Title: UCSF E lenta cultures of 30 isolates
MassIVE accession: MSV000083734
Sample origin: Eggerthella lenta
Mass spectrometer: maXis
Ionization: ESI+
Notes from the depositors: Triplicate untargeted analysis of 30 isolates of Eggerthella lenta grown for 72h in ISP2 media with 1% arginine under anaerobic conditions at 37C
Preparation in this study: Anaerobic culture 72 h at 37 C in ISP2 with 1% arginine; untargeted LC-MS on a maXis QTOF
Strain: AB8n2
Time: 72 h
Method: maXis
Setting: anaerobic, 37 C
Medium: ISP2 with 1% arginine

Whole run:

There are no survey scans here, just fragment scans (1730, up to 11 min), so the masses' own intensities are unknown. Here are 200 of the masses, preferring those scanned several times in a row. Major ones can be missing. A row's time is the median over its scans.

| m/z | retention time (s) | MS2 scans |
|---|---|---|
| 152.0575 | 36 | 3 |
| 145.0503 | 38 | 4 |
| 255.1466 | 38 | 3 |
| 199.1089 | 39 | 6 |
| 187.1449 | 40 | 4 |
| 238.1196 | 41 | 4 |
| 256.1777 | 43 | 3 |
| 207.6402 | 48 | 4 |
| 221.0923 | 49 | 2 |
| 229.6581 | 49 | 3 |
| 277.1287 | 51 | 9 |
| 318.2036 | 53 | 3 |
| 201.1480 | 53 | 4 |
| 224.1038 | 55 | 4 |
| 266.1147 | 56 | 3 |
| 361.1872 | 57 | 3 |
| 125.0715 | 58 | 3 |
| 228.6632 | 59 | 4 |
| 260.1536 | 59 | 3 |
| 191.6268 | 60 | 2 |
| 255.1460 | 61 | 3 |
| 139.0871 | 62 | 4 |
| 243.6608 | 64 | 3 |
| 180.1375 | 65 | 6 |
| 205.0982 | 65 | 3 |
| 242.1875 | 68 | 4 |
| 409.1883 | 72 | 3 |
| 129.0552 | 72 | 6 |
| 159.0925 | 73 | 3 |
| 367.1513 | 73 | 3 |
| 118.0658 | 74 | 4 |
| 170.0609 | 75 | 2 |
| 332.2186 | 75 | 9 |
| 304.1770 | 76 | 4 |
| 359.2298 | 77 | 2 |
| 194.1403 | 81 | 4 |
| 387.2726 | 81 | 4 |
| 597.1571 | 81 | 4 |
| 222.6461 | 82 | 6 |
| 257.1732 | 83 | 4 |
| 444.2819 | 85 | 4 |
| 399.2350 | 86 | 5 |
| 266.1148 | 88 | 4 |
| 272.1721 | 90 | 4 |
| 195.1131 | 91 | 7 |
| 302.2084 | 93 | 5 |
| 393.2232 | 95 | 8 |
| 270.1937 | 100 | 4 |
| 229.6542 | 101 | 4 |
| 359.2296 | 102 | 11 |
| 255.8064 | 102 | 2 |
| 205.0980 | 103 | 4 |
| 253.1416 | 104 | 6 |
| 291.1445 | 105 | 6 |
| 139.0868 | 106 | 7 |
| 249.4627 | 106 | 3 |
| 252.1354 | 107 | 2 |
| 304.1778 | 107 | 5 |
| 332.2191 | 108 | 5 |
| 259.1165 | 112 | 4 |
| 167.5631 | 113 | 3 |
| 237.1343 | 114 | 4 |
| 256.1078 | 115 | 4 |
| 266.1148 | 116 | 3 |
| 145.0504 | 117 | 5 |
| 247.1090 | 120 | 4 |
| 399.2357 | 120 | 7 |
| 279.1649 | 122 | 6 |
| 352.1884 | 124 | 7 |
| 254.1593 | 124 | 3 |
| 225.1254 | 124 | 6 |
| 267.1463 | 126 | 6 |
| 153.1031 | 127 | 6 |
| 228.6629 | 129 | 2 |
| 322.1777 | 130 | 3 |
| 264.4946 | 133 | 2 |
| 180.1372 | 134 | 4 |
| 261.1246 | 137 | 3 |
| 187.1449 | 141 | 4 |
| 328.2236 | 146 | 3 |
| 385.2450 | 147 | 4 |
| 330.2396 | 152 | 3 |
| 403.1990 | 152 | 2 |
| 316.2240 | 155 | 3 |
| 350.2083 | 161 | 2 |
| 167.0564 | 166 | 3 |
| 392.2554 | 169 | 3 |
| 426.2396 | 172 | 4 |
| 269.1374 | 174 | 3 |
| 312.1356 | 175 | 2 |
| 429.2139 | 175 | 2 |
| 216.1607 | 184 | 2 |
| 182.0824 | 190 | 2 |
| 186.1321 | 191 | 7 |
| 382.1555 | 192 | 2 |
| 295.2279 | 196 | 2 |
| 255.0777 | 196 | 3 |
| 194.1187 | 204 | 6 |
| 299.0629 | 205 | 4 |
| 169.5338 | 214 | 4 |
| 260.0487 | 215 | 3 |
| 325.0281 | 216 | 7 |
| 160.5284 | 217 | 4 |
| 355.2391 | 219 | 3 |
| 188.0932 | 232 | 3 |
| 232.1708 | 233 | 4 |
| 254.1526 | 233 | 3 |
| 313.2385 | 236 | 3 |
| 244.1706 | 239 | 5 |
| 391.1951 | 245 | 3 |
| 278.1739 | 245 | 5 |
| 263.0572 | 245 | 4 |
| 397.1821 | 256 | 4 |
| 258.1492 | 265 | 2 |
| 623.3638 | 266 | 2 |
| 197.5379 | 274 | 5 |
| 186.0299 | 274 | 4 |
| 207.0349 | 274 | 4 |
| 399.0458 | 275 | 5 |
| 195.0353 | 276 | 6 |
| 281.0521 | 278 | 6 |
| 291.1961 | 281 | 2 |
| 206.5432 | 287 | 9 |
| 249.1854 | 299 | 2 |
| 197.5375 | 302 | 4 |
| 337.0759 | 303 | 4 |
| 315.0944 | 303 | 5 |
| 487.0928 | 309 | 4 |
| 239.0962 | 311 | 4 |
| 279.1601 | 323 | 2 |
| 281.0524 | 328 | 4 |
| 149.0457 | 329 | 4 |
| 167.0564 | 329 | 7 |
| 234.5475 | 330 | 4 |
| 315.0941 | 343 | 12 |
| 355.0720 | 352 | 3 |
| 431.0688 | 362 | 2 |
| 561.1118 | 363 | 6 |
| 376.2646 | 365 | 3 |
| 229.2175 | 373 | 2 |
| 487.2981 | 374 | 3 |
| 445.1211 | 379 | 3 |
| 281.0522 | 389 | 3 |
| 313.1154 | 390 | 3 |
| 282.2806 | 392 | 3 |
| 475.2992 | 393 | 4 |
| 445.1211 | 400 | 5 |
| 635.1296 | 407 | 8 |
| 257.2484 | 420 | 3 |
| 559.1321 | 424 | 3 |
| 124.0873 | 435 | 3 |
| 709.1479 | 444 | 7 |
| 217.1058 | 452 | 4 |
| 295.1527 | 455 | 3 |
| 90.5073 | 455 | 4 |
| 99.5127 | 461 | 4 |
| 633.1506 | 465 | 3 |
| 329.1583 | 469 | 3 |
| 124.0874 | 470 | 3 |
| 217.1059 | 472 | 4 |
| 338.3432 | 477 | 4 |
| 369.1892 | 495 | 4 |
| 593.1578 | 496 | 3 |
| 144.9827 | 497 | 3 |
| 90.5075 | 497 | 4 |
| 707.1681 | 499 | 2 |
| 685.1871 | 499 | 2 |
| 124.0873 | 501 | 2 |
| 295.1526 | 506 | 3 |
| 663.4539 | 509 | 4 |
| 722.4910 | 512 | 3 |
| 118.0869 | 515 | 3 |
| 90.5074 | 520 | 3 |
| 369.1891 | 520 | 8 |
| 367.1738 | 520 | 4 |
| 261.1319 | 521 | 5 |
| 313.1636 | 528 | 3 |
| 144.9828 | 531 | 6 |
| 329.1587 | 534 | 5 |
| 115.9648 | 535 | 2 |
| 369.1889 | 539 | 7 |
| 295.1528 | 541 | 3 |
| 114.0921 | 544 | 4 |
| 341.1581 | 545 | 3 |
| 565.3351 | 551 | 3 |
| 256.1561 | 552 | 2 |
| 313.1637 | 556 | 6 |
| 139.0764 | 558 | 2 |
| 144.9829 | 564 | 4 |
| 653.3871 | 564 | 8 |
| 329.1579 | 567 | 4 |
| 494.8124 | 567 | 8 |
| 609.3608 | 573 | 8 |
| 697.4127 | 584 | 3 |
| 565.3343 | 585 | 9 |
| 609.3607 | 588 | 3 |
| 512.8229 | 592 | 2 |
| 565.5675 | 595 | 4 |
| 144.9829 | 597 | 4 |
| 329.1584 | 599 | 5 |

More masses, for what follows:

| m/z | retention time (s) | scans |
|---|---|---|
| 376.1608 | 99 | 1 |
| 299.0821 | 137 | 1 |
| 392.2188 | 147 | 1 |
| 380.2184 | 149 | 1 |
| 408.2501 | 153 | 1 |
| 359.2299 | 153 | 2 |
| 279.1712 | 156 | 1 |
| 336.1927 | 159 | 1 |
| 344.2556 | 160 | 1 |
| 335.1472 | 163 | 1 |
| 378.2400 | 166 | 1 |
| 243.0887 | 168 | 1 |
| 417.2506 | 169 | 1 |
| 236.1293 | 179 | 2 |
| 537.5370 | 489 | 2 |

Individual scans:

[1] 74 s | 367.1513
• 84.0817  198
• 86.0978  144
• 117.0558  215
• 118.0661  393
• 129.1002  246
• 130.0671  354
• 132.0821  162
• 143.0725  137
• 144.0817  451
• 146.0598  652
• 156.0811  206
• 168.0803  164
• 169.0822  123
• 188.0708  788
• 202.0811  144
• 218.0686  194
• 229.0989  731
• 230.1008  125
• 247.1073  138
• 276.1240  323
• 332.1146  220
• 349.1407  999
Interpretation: [M+H]+ of C17H22N2O7; probably 1-beta-D-Glucopyranosyl-L-tryptophan, NC(Cc1cn(C2OC(CO)C(O)C(O)C2O)c2ccccc12)C(=O)O or a near isomer.
Peaks: m/z 349.1407 C17H21N2O6+; m/z 332.1146 C17H18NO6+; m/z 276.1240 C15H18NO4+; m/z 247.1073 C13H15N2O3+; m/z 229.0989 C13H13N2O2+; m/z 218.0686 C11H10N2O3+•; m/z 188.0708 C11H10NO2+; m/z 169.0822 C4H13N2O5+; m/z 168.0803 C12H10N+; m/z 156.0811 C11H10N+; m/z 146.0598 C9H8NO+; m/z 144.0817 C10H10N+; m/z 143.0725 C10H9N+•; m/z 118.0661 C8H8N+; m/z 117.0558 C5H9O3+; m/z 84.0817 C5H10N+
Ranked candidates for C17H22N2O7 [M+H]+: 1-beta-D-Glucopyranosyl-L-tryptophan, NC(Cc1cn(C2OC(CO)C(O)C(O)C2O)c2ccccc12)C(=O)O (19%); Tryptophan 2-C-mannoside, NC(Cc1c(C2OC(CO)C(O)C(O)C2O)[nH]c2ccccc12)C(=O)O (11%); none of these (70%)

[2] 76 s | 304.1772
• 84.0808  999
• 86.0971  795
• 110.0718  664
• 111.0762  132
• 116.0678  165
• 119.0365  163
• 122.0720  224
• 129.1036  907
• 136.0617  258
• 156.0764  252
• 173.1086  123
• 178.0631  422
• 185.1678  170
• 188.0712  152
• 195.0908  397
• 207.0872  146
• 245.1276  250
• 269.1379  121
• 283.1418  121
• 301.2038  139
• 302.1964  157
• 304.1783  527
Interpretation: [M+H]+ of C15H21N5O2; a weak lead is N=C(N)NCCCC1NC(=O)C(Cc2ccccc2)NC1=O or something close to it. Class: Carboxylic acids and derivatives. A better scan would help confirm this.
Peaks: m/z 304.1783 precursor; m/z 207.0872 C9H11N4O2+; m/z 195.0908 C13H11N2+; m/z 188.0712 C11H10NO2+; m/z 173.1086 C11H13N2+; m/z 156.0764 C6H10N3O2+; m/z 136.0617 C5H6N5+; m/z 122.0720 C6H8N3+; m/z 119.0365 C7H5NO+•; m/z 110.0718 C5H8N3+; m/z 86.0971 C5H12N+; m/z 84.0808 C5H10N+

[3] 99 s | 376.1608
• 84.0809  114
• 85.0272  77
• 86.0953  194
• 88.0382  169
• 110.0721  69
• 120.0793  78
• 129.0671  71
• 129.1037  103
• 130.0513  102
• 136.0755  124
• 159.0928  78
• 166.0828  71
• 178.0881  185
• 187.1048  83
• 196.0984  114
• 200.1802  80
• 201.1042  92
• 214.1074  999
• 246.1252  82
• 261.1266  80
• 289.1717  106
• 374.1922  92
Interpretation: [M+H]+ of C16H25NO9; a weak lead is Simmondsin, COC1CC(OC2OC(CO)C(O)C(O)C2O)C(=CC#N)C(O)C1OC or something close to it.
Peaks: m/z 214.1074 C10H16NO4+; m/z 196.0984 C10H14NO3+; m/z 136.0755 C8H10NO+; m/z 84.0809 C5H10N+
Ranked candidates for C16H25NO9 [M+H]+: Simmondsin, COC1CC(OC2OC(CO)C(O)C(O)C2O)C(=CC#N)C(O)C1OC (43%); none of these (57%)

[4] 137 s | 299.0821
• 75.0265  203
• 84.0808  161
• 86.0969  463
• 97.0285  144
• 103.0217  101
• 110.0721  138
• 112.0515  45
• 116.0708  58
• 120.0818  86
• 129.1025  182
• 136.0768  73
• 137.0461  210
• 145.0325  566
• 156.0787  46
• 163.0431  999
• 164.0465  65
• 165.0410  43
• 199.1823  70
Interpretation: Likely 5'-Methylthioinosine, CSCC1OC(n2cnc3c(=O)[nH]cnc32)C(O)C1O (C11H14N4O4S, [M+H]+).
Peaks: m/z 165.0410 C6H5N4O2+; m/z 163.0431 C6H11O3S+ (*C1OC(CSC)C(O)C1O); m/z 145.0325 C6H9O2S+; m/z 137.0461 C5H5N4O+ (*n1cnc2c(=O)[nH]cnc21); m/z 136.0768 C8H10NO+; m/z 120.0818 C8H10N+; m/z 116.0708 C5H10NO2+; m/z 112.0515 C4H6N3O+; m/z 110.0721 C5H8N3+; m/z 103.0217 C4H7OS+; m/z 97.0285 C5H5O2+; m/z 86.0969 C5H12N+; m/z 84.0808 C5H10N+; m/z 75.0265 C3H7S+
Ranked candidates for C11H14N4O4S [M+H]+: 5'-Methylthioinosine, CSCC1OC(n2cnc3c(=O)[nH]cnc32)C(O)C1O (75%); none of these (25%)

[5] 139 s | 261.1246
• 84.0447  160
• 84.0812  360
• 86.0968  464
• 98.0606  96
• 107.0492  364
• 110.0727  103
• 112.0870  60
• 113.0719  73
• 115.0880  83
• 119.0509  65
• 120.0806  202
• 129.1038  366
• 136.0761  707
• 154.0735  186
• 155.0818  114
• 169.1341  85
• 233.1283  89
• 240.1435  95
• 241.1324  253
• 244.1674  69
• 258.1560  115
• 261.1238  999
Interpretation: [M+H]+ of C14H16N2O3; a weak lead is cyclo(tyrosyl-prolyl), O=C1NC(Cc2ccc(O)cc2)C(=O)N2CCCC12 or something close to it. Class: Carboxylic acids and derivatives.
Peaks: m/z 261.1238 precursor; m/z 233.1283 C13H17N2O2+; m/z 155.0818 C7H11N2O2+; m/z 154.0735 C7H10N2O2+•; m/z 136.0761 C8H10NO+; m/z 120.0806 C8H10N+; m/z 113.0719 C5H9N2O+; m/z 107.0492 C7H7O+; m/z 98.0606 C5H8NO+; m/z 86.0968 C5H12N+; m/z 84.0812 C5H10N+; m/z 84.0447 C4H6NO+

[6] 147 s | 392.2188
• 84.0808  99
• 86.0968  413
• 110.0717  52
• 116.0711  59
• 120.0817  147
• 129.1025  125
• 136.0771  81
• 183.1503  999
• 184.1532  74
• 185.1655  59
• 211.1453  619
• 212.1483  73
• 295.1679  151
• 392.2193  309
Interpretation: [M+H]+ of C20H29N3O5; a weak lead is Pro-Leu-Tyr, CC(C)CC(NC(=O)C1CCCN1)C(=O)NC(Cc1ccc(O)cc1)C(=O)O or something close to it.
Peaks: m/z 392.2193 precursor; m/z 295.1679 C18H21N3O+•; m/z 211.1453 C11H19N2O2+; m/z 185.1655 C10H21N2O+; m/z 183.1503 C10H19N2O+; m/z 129.1025 C6H13N2O+; m/z 120.0817 C8H10N+; m/z 116.0711 C5H10NO2+; m/z 110.0717 C5H8N3+; m/z 86.0968 C5H12N+; m/z 84.0808 C5H10N+
Ranked candidates for C20H29N3O5 [M+H]+: Pro-Leu-Tyr, CC(C)CC(NC(=O)C1CCCN1)C(=O)NC(Cc1ccc(O)cc1)C(=O)O (13%); Pro-Ile-Tyr, CCC(C)C(NC(=O)C1CCCN1)C(=O)NC(Cc1ccc(O)cc1)C(=O)O (7%); none of these (80%)

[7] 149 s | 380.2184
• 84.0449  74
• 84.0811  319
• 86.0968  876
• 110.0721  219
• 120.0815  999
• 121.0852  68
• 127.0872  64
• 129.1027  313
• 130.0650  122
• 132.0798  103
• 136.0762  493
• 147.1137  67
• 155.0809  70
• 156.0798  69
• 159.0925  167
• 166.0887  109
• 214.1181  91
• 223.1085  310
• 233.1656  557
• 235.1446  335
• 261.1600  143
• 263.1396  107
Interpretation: [M+H]+ of C19H29N3O5; a weak lead is Leu-Phe-Thr, CC(C)CC(N)C(=O)NC(Cc1ccccc1)C(=O)NC(C(=O)O)C(C)O or something close to it.
Peaks: m/z 263.1396 C14H19N2O3+; m/z 261.1600 C15H21N2O2+; m/z 235.1446 C13H19N2O2+; m/z 233.1656 C14H21N2O+; m/z 223.1085 C11H15N2O3+; m/z 214.1181 C9H16N3O3+; m/z 159.0925 C10H11N2+; m/z 155.0809 C7H11N2O2+; m/z 147.1137 C6H15N2O2+; m/z 136.0762 C8H10NO+; m/z 130.0650 C9H8N+; m/z 129.1027 C6H13N2O+; m/z 127.0872 C6H11N2O+; m/z 120.0815 C8H10N+; m/z 110.0721 C5H8N3+; m/z 86.0968 C5H12N+; m/z 84.0811 C5H10N+; m/z 84.0449 C4H6NO+
Ranked candidates for C19H29N3O5 [M+H]+: Leu-Phe-Thr, CC(C)CC(N)C(=O)NC(Cc1ccccc1)C(=O)NC(C(=O)O)C(C)O (10%); none of these (90%)

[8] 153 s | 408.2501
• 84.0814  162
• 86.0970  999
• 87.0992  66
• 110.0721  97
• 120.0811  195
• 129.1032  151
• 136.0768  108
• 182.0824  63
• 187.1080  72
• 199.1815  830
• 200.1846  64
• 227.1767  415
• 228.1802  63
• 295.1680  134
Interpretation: [M+H]+ of C21H33N3O5; probably Leu-Leu-Tyr, CC(C)CC(N)C(=O)NC(CC(C)C)C(=O)NC(Cc1ccc(O)cc1)C(=O)O or a near isomer.
Peaks: m/z 227.1767 C12H23N2O2+; m/z 199.1815 C11H23N2O+; m/z 187.1080 C8H15N2O3+; m/z 182.0824 C9H12NO3+; m/z 136.0768 C8H10NO+; m/z 129.1032 C6H13N2O+; m/z 120.0811 C8H10N+; m/z 110.0721 C5H8N3+; m/z 86.0970 C5H12N+; m/z 84.0814 C5H10N+
Ranked candidates for C21H33N3O5 [M+H]+: Leu-Leu-Tyr, CC(C)CC(N)C(=O)NC(CC(C)C)C(=O)NC(Cc1ccc(O)cc1)C(=O)O (7%); Leu-Ile-Tyr, CCC(C)C(NC(=O)C(N)CC(C)C)C(=O)NC(Cc1ccc(O)cc1)C(=O)O (5%); Ile-Leu-Tyr, CCC(C)C(N)C(=O)NC(CC(C)C)C(=O)NC(Cc1ccc(O)cc1)C(=O)O (3%); none of these (85%)

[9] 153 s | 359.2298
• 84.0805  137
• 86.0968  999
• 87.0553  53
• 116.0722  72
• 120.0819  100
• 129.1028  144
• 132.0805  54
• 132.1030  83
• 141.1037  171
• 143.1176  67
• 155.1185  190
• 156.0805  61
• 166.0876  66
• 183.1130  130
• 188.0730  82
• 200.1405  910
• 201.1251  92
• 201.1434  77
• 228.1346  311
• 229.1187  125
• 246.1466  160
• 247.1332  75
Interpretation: [M+H]+ of C16H30N4O5; a weak lead is Asn-Leu-Ile, CCC(C)C(NC(=O)C(CC(C)C)NC(=O)C(N)CC(N)=O)C(=O)O or something close to it. Class: Polypeptides.
Peaks: m/z 229.1187 C10H17N2O4+; m/z 228.1346 C10H18N3O3+; m/z 200.1405 C9H18N3O2+; m/z 183.1130 C9H15N2O2+; m/z 166.0876 C9H12NO2+; m/z 156.0805 C11H10N+; m/z 155.1185 C8H15N2O+; m/z 143.1176 C7H15N2O+; m/z 132.1030 C6H14NO2+; m/z 132.0805 C9H10N+; m/z 129.1028 C6H13N2O+; m/z 120.0819 C8H10N+; m/z 87.0553 C3H7N2O+; m/z 86.0968 C5H12N+; m/z 84.0805 C5H10N+

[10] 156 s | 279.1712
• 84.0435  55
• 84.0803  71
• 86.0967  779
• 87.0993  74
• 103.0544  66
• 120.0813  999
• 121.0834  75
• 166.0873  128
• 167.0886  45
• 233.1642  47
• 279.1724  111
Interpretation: C15H22N2O3, [M+H]+: H-Leu-Phe-OH or an isomer (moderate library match). CC(C)CC(N)C(=O)NC(Cc1ccccc1)C(=O)O Could also be H-Phe-Leu-OH (CC(C)CC(NC(=O)C(N)Cc1ccccc1)C(=O)O). (Organic acids and derivatives / Carboxylic acids and derivatives).
Peaks: m/z 279.1724 precursor; m/z 166.0873 C9H12NO2+; m/z 120.0813 C8H10N+; m/z 103.0544 C8H7+; m/z 86.0967 C5H12N+; m/z 84.0803 C5H10N+

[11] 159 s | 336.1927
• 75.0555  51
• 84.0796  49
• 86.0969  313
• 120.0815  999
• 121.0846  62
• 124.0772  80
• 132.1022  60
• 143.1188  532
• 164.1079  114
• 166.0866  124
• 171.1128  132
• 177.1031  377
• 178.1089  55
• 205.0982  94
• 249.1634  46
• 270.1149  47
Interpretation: [M+H]+ of C17H25N3O4; a weak lead is Gly-Leu-Phe, CC(C)CC(NC(=O)CN)C(=O)NC(Cc1ccccc1)C(=O)O or something close to it.
Peaks: m/z 205.0982 C11H13N2O2+; m/z 177.1031 C10H13N2O+; m/z 171.1128 C8H15N2O2+; m/z 166.0866 C9H12NO2+; m/z 164.1079 C10H14NO+; m/z 143.1188 C7H15N2O+; m/z 132.1022 C6H14NO2+; m/z 120.0815 C8H10N+; m/z 86.0969 C5H12N+; m/z 75.0555 C2H7N2O+
Ranked candidates for C17H25N3O4 [M+H]+: Gly-Leu-Phe, CC(C)CC(NC(=O)CN)C(=O)NC(Cc1ccccc1)C(=O)O (29%); Gly-Phe-Leu, CC(C)CC(NC(=O)C(Cc1ccccc1)NC(=O)CN)C(=O)O (5%); Gly-Phe-Ile, CCC(C)C(NC(=O)C(Cc1ccccc1)NC(=O)CN)C(=O)O (5%); Gly-Ile-Phe, CCC(C)C(NC(=O)CN)C(=O)NC(Cc1ccccc1)C(=O)O (5%); none of these (56%)

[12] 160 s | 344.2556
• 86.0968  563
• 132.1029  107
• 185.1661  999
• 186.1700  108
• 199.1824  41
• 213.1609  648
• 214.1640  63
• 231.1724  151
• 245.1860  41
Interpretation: [M+H]+ of C17H33N3O4; a weak lead is Ile-Val-Leu, CCC(C)C(N)C(=O)NC(C(=O)NC(CC(C)C)C(=O)O)C(C)C or something close to it. Class: Polypeptides.
Peaks: m/z 245.1860 C12H25N2O3+; m/z 231.1724 C14H21N3+•; m/z 213.1609 C11H21N2O2+; m/z 185.1661 C10H21N2O+; m/z 132.1029 C6H14NO2+; m/z 86.0968 C5H12N+

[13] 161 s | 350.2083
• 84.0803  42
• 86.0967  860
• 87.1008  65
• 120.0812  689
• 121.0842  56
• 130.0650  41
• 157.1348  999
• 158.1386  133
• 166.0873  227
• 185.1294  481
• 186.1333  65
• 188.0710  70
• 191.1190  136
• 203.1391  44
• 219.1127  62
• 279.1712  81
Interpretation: [M+H]+ of C18H27N3O4; a weak lead is Ala-Leu-Phe, CC(C)CC(NC(=O)C(C)N)C(=O)NC(Cc1ccccc1)C(=O)O or something close to it. Class: Polypeptides.
Peaks: m/z 279.1712 C15H23N2O3+; m/z 219.1127 C12H15N2O2+; m/z 203.1391 C9H19N2O3+; m/z 191.1190 C11H15N2O+; m/z 188.0710 C11H10NO2+; m/z 185.1294 C9H17N2O2+; m/z 166.0873 C9H12NO2+; m/z 157.1348 C8H17N2O+; m/z 130.0650 C9H8N+; m/z 120.0812 C8H10N+; m/z 86.0967 C5H12N+; m/z 84.0803 C5H10N+
Ranked candidates for C18H27N3O4 [M+H]+: Ala-Leu-Phe, CC(C)CC(NC(=O)C(C)N)C(=O)NC(Cc1ccccc1)C(=O)O (40%); Ala-Ile-Phe, CCC(C)C(NC(=O)C(C)N)C(=O)NC(Cc1ccccc1)C(=O)O (4%); Ala-Phe-Leu, CC(C)CC(NC(=O)C(Cc1ccccc1)NC(=O)C(C)N)C(=O)O (3%); none of these (53%)

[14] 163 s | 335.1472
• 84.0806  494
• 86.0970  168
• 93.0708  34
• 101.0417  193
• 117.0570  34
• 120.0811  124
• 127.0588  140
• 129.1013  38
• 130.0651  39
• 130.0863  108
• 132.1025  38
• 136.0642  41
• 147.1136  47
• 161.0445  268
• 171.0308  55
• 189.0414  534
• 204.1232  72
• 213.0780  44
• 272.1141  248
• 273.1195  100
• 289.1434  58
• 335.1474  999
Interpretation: [M+H]+ of C14H26N2O3S2; best candidate, uncertain: Lipoyllysine, NC(CCCCNC(=O)CCCCC1CCSS1)C(=O)O. Class: Dithiolanes.
Peaks: m/z 335.1474 precursor; m/z 272.1141 C13H22NOS2+; m/z 213.0780 C11H17S2+; m/z 189.0414 C8H13OS2+; m/z 171.0308 C8H11S2+; m/z 147.1136 C6H15N2O2+; m/z 132.1025 C6H14NO2+; m/z 130.0863 C6H12NO2+; m/z 130.0651 C9H8N+; m/z 127.0588 C7H11S+; m/z 120.0811 C8H10N+; m/z 101.0417 C5H9S+; m/z 93.0708 C7H9+; m/z 86.0970 C5H12N+; m/z 84.0806 C5H10N+
Ranked candidates for C14H26N2O3S2 [M+H]+: Lipoyllysine, NC(CCCCNC(=O)CCCCC1CCSS1)C(=O)O (56%); none of these (44%)

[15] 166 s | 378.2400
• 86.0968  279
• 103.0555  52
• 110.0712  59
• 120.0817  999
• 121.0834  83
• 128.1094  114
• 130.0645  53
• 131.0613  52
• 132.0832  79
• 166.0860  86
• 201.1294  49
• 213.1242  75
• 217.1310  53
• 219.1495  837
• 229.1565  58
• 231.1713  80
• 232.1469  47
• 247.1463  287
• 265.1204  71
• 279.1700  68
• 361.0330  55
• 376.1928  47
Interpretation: [M+H]+ of C20H31N3O4; a weak lead is Phe-Leu-Val, CC(C)CC(NC(=O)C(N)Cc1ccccc1)C(=O)NC(C(=O)O)C(C)C or something close to it.
Peaks: m/z 279.1700 C15H23N2O3+; m/z 265.1204 C13H17N2O4+; m/z 231.1713 C11H23N2O3+; m/z 229.1565 C11H21N2O3+; m/z 219.1495 C13H19N2O+; m/z 213.1242 C10H17N2O3+; m/z 166.0860 C9H12NO2+; m/z 131.0613 C8H7N2+; m/z 130.0645 C9H8N+; m/z 120.0817 C8H10N+; m/z 110.0712 C5H8N3+; m/z 86.0968 C5H12N+

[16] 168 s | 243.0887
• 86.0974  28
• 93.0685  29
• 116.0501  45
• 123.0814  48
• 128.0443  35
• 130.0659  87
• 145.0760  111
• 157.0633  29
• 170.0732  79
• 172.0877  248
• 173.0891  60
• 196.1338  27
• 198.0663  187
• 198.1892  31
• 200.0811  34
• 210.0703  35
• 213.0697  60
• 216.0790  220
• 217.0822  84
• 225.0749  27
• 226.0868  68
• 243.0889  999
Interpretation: [M+H]+ of C12H10N4O2; best candidate, uncertain: lumichrome, Cc1cc2nc3[nH]c(=O)[nH]c(=O)c3nc2cc1C. Class: Pteridines and derivatives.
Peaks: m/z 243.0889 precursor; m/z 226.0868 C12H10N4O+•; m/z 200.0811 C11H10N3O+; m/z 198.0663 C11H8N3O+; m/z 172.0877 C10H10N3+; m/z 157.0633 C9H7N3+•; m/z 145.0760 C9H9N2+; m/z 130.0659 C9H8N+; m/z 116.0501 C8H6N+
Ranked candidates for C12H10N4O2 [M+H]+: lumichrome, Cc1cc2nc3[nH]c(=O)[nH]c(=O)c3nc2cc1C (61%); 7,9-dimethyl-1H-benzo[g]pteridine-2,4-dione, Cc1cc(C)c2nc3[nH]c(=O)[nH]c(=O)c3nc2c1 (3%); none of these (36%)

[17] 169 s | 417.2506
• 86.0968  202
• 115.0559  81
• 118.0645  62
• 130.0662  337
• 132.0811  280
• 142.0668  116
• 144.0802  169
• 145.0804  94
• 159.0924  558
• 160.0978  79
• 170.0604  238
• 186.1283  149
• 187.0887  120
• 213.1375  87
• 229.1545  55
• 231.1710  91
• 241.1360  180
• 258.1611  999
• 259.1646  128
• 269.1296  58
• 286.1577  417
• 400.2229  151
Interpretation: [M+H]+ of C22H32N4O4; a weak lead is CCC(C)C(NC(=O)C(NC(=O)C(N)Cc1c[nH]c2ccccc12)C(C)C)C(=O)O or something close to it.
Peaks: m/z 400.2229 C22H30N3O4+; m/z 269.1296 C16H17N2O2+; m/z 258.1611 C15H20N3O+; m/z 231.1710 C11H23N2O3+; m/z 229.1545 C11H21N2O3+; m/z 186.1283 C13H16N+; m/z 170.0604 C11H8NO+; m/z 159.0924 C10H11N2+; m/z 144.0802 C10H10N+; m/z 132.0811 C9H10N+; m/z 130.0662 C9H8N+; m/z 118.0645 C8H8N+; m/z 86.0968 C5H12N+
Ranked candidates for C22H32N4O4 [M+H]+: CCC(C)C(NC(=O)C(NC(=O)C(N)Cc1c[nH]c2ccccc12)C(C)C)C(=O)O (37%); CC(C)CC(NC(=O)C(NC(=O)C(N)Cc1c[nH]c2ccccc12)C(C)C)C(=O)O (17%); none of these (46%)

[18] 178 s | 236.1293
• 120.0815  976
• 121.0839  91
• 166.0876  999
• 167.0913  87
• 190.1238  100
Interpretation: Level 2: Phe-C4:0 | C13H17NO3 | [M+H]+ | CCCC(=O)NC(Cc1ccccc1)C(=O)O.
Peaks: m/z 190.1238 C12H16NO+; m/z 166.0876 C9H12NO2+ (*NC(Cc1ccccc1)C(=O)O); m/z 120.0815 C8H10N+ phenylalanine immonium

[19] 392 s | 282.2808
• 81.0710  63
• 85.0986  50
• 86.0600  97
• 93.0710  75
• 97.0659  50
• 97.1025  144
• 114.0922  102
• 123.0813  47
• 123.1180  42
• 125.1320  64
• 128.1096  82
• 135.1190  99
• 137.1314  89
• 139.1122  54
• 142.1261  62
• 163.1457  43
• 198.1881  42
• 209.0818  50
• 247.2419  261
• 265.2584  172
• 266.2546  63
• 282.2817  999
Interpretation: Likely the lipid FA 18:1 amide (C18H35NO, [M+H]+).

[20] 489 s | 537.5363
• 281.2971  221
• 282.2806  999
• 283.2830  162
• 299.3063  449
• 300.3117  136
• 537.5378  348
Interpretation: [M+H]+ of C34H68N2O2; a weak lead is N-[2-(hexadecanoylamino)ethyl]hexadecanamide, CCCCCCCCCCCCCCCC(=O)NCCNC(=O)CCCCCCCCCCCCCCC or something close to it. Class: Fatty Acyls.
Peaks: m/z 537.5378 precursor; m/z 299.3063 C18H39N2O+; m/z 282.2806 C18H36NO+; m/z 281.2971 C18H37N2+

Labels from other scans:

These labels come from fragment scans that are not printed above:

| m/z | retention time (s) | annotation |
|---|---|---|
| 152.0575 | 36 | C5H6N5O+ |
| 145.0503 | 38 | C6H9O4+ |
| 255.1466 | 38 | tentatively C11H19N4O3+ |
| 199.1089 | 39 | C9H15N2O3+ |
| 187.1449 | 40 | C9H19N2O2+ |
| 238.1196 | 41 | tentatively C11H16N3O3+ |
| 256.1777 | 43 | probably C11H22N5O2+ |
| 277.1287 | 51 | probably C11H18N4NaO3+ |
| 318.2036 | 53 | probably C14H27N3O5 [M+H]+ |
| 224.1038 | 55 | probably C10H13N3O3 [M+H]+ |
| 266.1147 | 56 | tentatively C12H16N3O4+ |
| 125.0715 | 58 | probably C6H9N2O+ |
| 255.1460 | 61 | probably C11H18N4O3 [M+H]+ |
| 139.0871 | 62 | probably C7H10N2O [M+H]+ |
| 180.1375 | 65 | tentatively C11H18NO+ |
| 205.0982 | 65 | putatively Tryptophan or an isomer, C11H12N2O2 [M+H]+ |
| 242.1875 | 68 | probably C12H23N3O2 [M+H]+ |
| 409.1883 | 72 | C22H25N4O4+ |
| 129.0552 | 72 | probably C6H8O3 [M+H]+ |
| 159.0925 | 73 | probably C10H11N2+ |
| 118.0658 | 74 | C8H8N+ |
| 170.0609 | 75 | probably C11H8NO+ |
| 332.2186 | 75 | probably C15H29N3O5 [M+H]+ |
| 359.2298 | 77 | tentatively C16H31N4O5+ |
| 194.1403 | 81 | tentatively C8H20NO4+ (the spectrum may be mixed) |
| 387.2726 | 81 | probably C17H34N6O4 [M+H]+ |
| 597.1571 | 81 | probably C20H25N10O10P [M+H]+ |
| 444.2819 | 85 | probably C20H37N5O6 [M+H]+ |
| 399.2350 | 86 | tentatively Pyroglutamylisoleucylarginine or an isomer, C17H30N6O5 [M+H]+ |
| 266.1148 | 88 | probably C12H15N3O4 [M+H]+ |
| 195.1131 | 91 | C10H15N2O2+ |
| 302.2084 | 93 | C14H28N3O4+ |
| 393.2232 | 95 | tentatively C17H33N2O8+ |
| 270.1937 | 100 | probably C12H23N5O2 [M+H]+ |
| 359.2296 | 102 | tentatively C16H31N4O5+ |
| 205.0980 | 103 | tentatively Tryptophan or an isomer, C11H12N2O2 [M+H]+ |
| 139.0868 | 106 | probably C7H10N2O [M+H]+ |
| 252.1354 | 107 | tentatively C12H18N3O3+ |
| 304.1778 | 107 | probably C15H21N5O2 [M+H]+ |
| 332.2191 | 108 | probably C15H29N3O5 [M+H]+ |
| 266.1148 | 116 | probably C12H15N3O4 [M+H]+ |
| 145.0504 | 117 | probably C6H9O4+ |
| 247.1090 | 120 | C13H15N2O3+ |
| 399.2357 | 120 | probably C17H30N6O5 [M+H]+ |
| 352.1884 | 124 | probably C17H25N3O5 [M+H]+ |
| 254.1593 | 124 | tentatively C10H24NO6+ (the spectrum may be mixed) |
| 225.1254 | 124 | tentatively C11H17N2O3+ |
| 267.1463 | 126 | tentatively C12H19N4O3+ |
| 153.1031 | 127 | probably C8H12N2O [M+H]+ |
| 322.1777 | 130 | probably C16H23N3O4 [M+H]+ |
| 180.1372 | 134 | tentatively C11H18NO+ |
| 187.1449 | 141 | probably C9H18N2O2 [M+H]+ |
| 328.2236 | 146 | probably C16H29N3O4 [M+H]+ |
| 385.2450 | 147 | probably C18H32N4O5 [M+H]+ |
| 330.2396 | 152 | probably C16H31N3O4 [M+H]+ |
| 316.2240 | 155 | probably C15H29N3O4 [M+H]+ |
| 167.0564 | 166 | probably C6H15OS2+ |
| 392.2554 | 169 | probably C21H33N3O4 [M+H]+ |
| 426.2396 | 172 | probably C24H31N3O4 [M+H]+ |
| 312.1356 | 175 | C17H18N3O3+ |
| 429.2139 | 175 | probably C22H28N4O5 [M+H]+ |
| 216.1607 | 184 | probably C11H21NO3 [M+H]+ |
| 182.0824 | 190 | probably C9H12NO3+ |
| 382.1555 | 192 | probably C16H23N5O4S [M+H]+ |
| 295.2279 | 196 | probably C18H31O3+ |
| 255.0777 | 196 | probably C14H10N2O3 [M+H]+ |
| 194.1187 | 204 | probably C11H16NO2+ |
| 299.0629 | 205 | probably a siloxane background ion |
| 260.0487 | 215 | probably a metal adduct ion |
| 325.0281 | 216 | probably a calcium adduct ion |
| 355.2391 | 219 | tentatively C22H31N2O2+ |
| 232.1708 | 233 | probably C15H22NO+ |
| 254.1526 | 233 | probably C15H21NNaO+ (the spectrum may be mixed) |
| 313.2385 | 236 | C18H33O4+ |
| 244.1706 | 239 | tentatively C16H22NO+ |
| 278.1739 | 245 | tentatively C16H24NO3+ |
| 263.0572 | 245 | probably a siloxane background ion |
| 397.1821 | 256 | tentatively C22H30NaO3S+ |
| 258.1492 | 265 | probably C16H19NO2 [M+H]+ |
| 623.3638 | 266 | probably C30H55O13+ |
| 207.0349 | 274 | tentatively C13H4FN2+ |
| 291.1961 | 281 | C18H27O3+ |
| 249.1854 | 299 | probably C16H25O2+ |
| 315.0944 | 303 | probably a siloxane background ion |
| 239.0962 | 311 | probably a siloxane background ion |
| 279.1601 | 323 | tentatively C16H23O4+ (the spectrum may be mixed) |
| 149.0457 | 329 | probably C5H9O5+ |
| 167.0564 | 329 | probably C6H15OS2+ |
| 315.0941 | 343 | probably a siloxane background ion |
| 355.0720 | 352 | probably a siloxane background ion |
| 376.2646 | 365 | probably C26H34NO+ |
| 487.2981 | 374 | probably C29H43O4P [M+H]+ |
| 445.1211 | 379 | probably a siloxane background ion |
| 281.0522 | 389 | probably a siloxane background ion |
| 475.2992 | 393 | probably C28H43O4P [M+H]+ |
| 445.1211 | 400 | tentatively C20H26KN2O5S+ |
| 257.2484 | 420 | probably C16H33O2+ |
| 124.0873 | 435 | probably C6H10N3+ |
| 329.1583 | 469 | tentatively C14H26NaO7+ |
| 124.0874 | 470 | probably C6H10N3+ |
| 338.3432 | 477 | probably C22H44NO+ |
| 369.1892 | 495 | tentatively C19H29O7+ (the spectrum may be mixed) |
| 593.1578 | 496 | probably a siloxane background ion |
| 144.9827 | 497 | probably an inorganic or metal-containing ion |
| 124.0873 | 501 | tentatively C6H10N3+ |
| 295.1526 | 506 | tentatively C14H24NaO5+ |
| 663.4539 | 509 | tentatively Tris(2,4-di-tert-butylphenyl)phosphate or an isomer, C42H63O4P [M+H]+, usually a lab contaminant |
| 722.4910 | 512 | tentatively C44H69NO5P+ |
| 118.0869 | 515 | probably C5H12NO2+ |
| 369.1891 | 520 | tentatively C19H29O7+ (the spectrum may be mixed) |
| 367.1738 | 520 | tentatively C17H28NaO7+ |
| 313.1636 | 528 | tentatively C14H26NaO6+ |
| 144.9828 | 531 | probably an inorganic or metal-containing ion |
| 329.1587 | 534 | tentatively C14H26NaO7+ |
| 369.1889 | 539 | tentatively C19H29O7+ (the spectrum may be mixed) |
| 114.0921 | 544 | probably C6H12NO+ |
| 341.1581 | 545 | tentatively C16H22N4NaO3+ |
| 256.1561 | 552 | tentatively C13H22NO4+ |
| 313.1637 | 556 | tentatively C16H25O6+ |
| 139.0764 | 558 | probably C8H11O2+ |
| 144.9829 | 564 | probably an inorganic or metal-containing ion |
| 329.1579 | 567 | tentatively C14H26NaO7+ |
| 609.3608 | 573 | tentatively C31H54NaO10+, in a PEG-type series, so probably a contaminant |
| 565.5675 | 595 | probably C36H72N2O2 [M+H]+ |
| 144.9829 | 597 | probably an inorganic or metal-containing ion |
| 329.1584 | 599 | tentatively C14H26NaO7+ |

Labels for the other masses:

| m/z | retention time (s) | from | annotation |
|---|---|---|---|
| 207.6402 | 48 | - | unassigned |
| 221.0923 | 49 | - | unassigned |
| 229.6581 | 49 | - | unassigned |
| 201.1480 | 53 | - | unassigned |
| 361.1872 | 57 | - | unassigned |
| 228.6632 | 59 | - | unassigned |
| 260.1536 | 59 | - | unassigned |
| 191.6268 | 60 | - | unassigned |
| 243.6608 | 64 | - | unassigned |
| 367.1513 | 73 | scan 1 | likely 1-beta-D-Glucopyranosyl-L-tryptophan or an isomer, C17H22N2O7 [M+H]+ |
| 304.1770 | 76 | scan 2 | tentatively N=C(N)NCCCC1NC(=O)C(Cc2ccccc2)NC1=O or an isomer, C15H21N5O2 [M+H]+ |
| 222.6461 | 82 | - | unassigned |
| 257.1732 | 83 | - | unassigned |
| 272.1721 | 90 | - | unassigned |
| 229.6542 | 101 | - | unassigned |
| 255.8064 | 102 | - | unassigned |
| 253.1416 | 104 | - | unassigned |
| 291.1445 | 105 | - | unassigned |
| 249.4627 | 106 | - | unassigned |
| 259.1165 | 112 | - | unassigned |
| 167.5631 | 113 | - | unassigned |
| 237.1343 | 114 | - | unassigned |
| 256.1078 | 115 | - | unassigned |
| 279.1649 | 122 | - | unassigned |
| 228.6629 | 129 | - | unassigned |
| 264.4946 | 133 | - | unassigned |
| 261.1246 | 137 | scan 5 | tentatively cyclo(tyrosyl-prolyl) or an isomer, C14H16N2O3 [M+H]+ |
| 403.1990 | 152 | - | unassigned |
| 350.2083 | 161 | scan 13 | tentatively Ala-Leu-Phe or an isomer, C18H27N3O4 [M+H]+ |
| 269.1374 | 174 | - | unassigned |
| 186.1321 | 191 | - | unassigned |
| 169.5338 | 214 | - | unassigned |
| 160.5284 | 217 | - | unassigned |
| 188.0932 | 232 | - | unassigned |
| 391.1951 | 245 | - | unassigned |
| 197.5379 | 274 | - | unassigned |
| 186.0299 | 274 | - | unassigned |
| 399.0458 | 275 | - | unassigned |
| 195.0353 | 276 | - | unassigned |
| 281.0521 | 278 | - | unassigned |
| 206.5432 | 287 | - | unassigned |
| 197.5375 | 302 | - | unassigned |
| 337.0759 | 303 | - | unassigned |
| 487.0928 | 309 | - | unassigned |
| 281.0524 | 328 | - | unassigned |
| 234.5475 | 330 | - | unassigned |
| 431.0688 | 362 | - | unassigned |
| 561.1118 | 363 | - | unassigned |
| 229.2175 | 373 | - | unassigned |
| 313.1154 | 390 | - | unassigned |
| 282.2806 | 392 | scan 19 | likely FA 18:1 amide, C18H35NO [M+H]+, usually a lab contaminant |
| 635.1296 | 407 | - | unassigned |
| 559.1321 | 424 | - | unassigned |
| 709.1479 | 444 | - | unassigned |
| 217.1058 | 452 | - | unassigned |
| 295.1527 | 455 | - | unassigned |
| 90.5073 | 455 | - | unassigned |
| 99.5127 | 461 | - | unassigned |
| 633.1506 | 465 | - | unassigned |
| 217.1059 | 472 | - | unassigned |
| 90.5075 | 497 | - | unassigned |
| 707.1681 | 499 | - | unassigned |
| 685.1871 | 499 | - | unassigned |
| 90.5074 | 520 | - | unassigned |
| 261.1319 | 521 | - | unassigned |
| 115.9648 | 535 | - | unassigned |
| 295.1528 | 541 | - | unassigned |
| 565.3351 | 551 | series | likely a PEG-type polymer or detergent, one of a series 44.026 Da apart in neutral mass |
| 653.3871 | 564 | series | likely a PEG-type polymer or detergent, one of a series 44.026 Da apart in neutral mass |
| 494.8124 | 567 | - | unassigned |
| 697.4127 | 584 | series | likely a PEG-type polymer or detergent, one of a series 44.026 Da apart in neutral mass |
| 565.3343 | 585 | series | likely a PEG-type polymer or detergent, one of a series 44.026 Da apart in neutral mass |
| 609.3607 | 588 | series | likely a PEG-type polymer or detergent, one of a series 44.026 Da apart in neutral mass |
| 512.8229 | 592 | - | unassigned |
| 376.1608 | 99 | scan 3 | tentatively Simmondsin or an isomer, C16H25NO9 [M+H]+ |
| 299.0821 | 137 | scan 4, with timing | likely 5'-Methylthioinosine, C11H14N4O4S [M+H]+, though it may just be [M+K]+ of the molecule that gives 261.1246 (tentatively cyclo(tyrosyl-prolyl) or an isomer) |
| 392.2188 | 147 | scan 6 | tentatively Pro-Leu-Tyr or an isomer, C20H29N3O5 [M+H]+ |
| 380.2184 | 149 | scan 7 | tentatively Leu-Phe-Thr or an isomer, C19H29N3O5 [M+H]+ |
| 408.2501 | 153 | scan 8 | likely Leu-Leu-Tyr or an isomer, C21H33N3O5 [M+H]+ |
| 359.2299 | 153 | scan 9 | tentatively Asn-Leu-Ile or an isomer, C16H30N4O5 [M+H]+ |
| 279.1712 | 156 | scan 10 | tentatively H-Leu-Phe-OH or an isomer, C15H22N2O3 [M+H]+ |
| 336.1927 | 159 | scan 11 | tentatively Gly-Leu-Phe or an isomer, C17H25N3O4 [M+H]+ |
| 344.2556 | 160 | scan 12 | tentatively Ile-Val-Leu or an isomer, C17H33N3O4 [M+H]+ |
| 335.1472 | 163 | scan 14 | tentatively Lipoyllysine, C14H26N2O3S2 [M+H]+ |
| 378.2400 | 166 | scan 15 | tentatively Phe-Leu-Val or an isomer, C20H31N3O4 [M+H]+ |
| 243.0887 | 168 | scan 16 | tentatively lumichrome, C12H10N4O2 [M+H]+ |
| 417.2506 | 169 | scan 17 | tentatively CCC(C)C(NC(=O)C(NC(=O)C(N)Cc1c[nH]c2ccccc12)C(C)C)C(=O)O or an isomer, C22H32N4O4 [M+H]+ |
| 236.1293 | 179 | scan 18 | putatively Phe-C4:0, C13H17NO3 [M+H]+ |
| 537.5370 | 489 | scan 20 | tentatively N-[2-(hexadecanoylamino)ethyl]hexadecanamide or an isomer, C34H68N2O2 [M+H]+, usually a lab contaminant |

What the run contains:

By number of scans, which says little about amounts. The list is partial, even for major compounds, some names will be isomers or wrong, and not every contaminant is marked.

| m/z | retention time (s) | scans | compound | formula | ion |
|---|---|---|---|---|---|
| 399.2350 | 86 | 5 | tentatively Pyroglutamylisoleucylarginine or an isomer | C17H30N6O5 | [M+H]+ |
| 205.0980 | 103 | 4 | tentatively Tryptophan or an isomer | C11H12N2O2 | [M+H]+ |
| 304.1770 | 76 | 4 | tentatively N=C(N)NCCCC1NC(=O)C(Cc2ccccc2)NC1=O or an isomer | C15H21N5O2 | [M+H]+ |
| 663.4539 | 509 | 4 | tentatively Tris(2,4-di-tert-butylphenyl)phosphate or an isomer, usually a lab contaminant | C42H63O4P | [M+H]+ |
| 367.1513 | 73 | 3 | likely 1-beta-D-Glucopyranosyl-L-tryptophan or an isomer | C17H22N2O7 | [M+H]+ |
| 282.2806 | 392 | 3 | likely FA 18:1 amide, usually a lab contaminant | C18H35NO | [M+H]+ |
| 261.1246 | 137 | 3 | tentatively cyclo(tyrosyl-prolyl) or an isomer | C14H16N2O3 | [M+H]+ |
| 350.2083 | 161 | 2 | tentatively Ala-Leu-Phe or an isomer | C18H27N3O4 | [M+H]+ |
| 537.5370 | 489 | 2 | tentatively N-[2-(hexadecanoylamino)ethyl]hexadecanamide or an isomer, usually a lab contaminant | C34H68N2O2 | [M+H]+ |
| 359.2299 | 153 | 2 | tentatively Asn-Leu-Ile or an isomer | C16H30N4O5 | [M+H]+ |
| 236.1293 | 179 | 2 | putatively Phe-C4:0 | C13H17NO3 | [M+H]+ |
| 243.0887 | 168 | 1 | tentatively lumichrome | C12H10N4O2 | [M+H]+ |
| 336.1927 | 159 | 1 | tentatively Gly-Leu-Phe or an isomer | C17H25N3O4 | [M+H]+ |
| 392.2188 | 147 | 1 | tentatively Pro-Leu-Tyr or an isomer | C20H29N3O5 | [M+H]+ |
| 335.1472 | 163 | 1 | tentatively Lipoyllysine | C14H26N2O3S2 | [M+H]+ |
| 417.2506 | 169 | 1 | tentatively CCC(C)C(NC(=O)C(NC(=O)C(N)Cc1c[nH]c2ccccc12)C(C)C)C(=O)O or an isomer | C22H32N4O4 | [M+H]+ |
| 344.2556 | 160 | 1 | tentatively Ile-Val-Leu or an isomer | C17H33N3O4 | [M+H]+ |
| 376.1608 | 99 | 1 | tentatively Simmondsin or an isomer | C16H25NO9 | [M+H]+ |
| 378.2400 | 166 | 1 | tentatively Phe-Leu-Val or an isomer | C20H31N3O4 | [M+H]+ |
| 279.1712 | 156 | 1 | tentatively H-Leu-Phe-OH or an isomer | C15H22N2O3 | [M+H]+ |
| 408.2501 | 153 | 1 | likely Leu-Leu-Tyr or an isomer | C21H33N3O5 | [M+H]+ |
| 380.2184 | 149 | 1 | tentatively Leu-Phe-Thr or an isomer | C19H29N3O5 | [M+H]+ |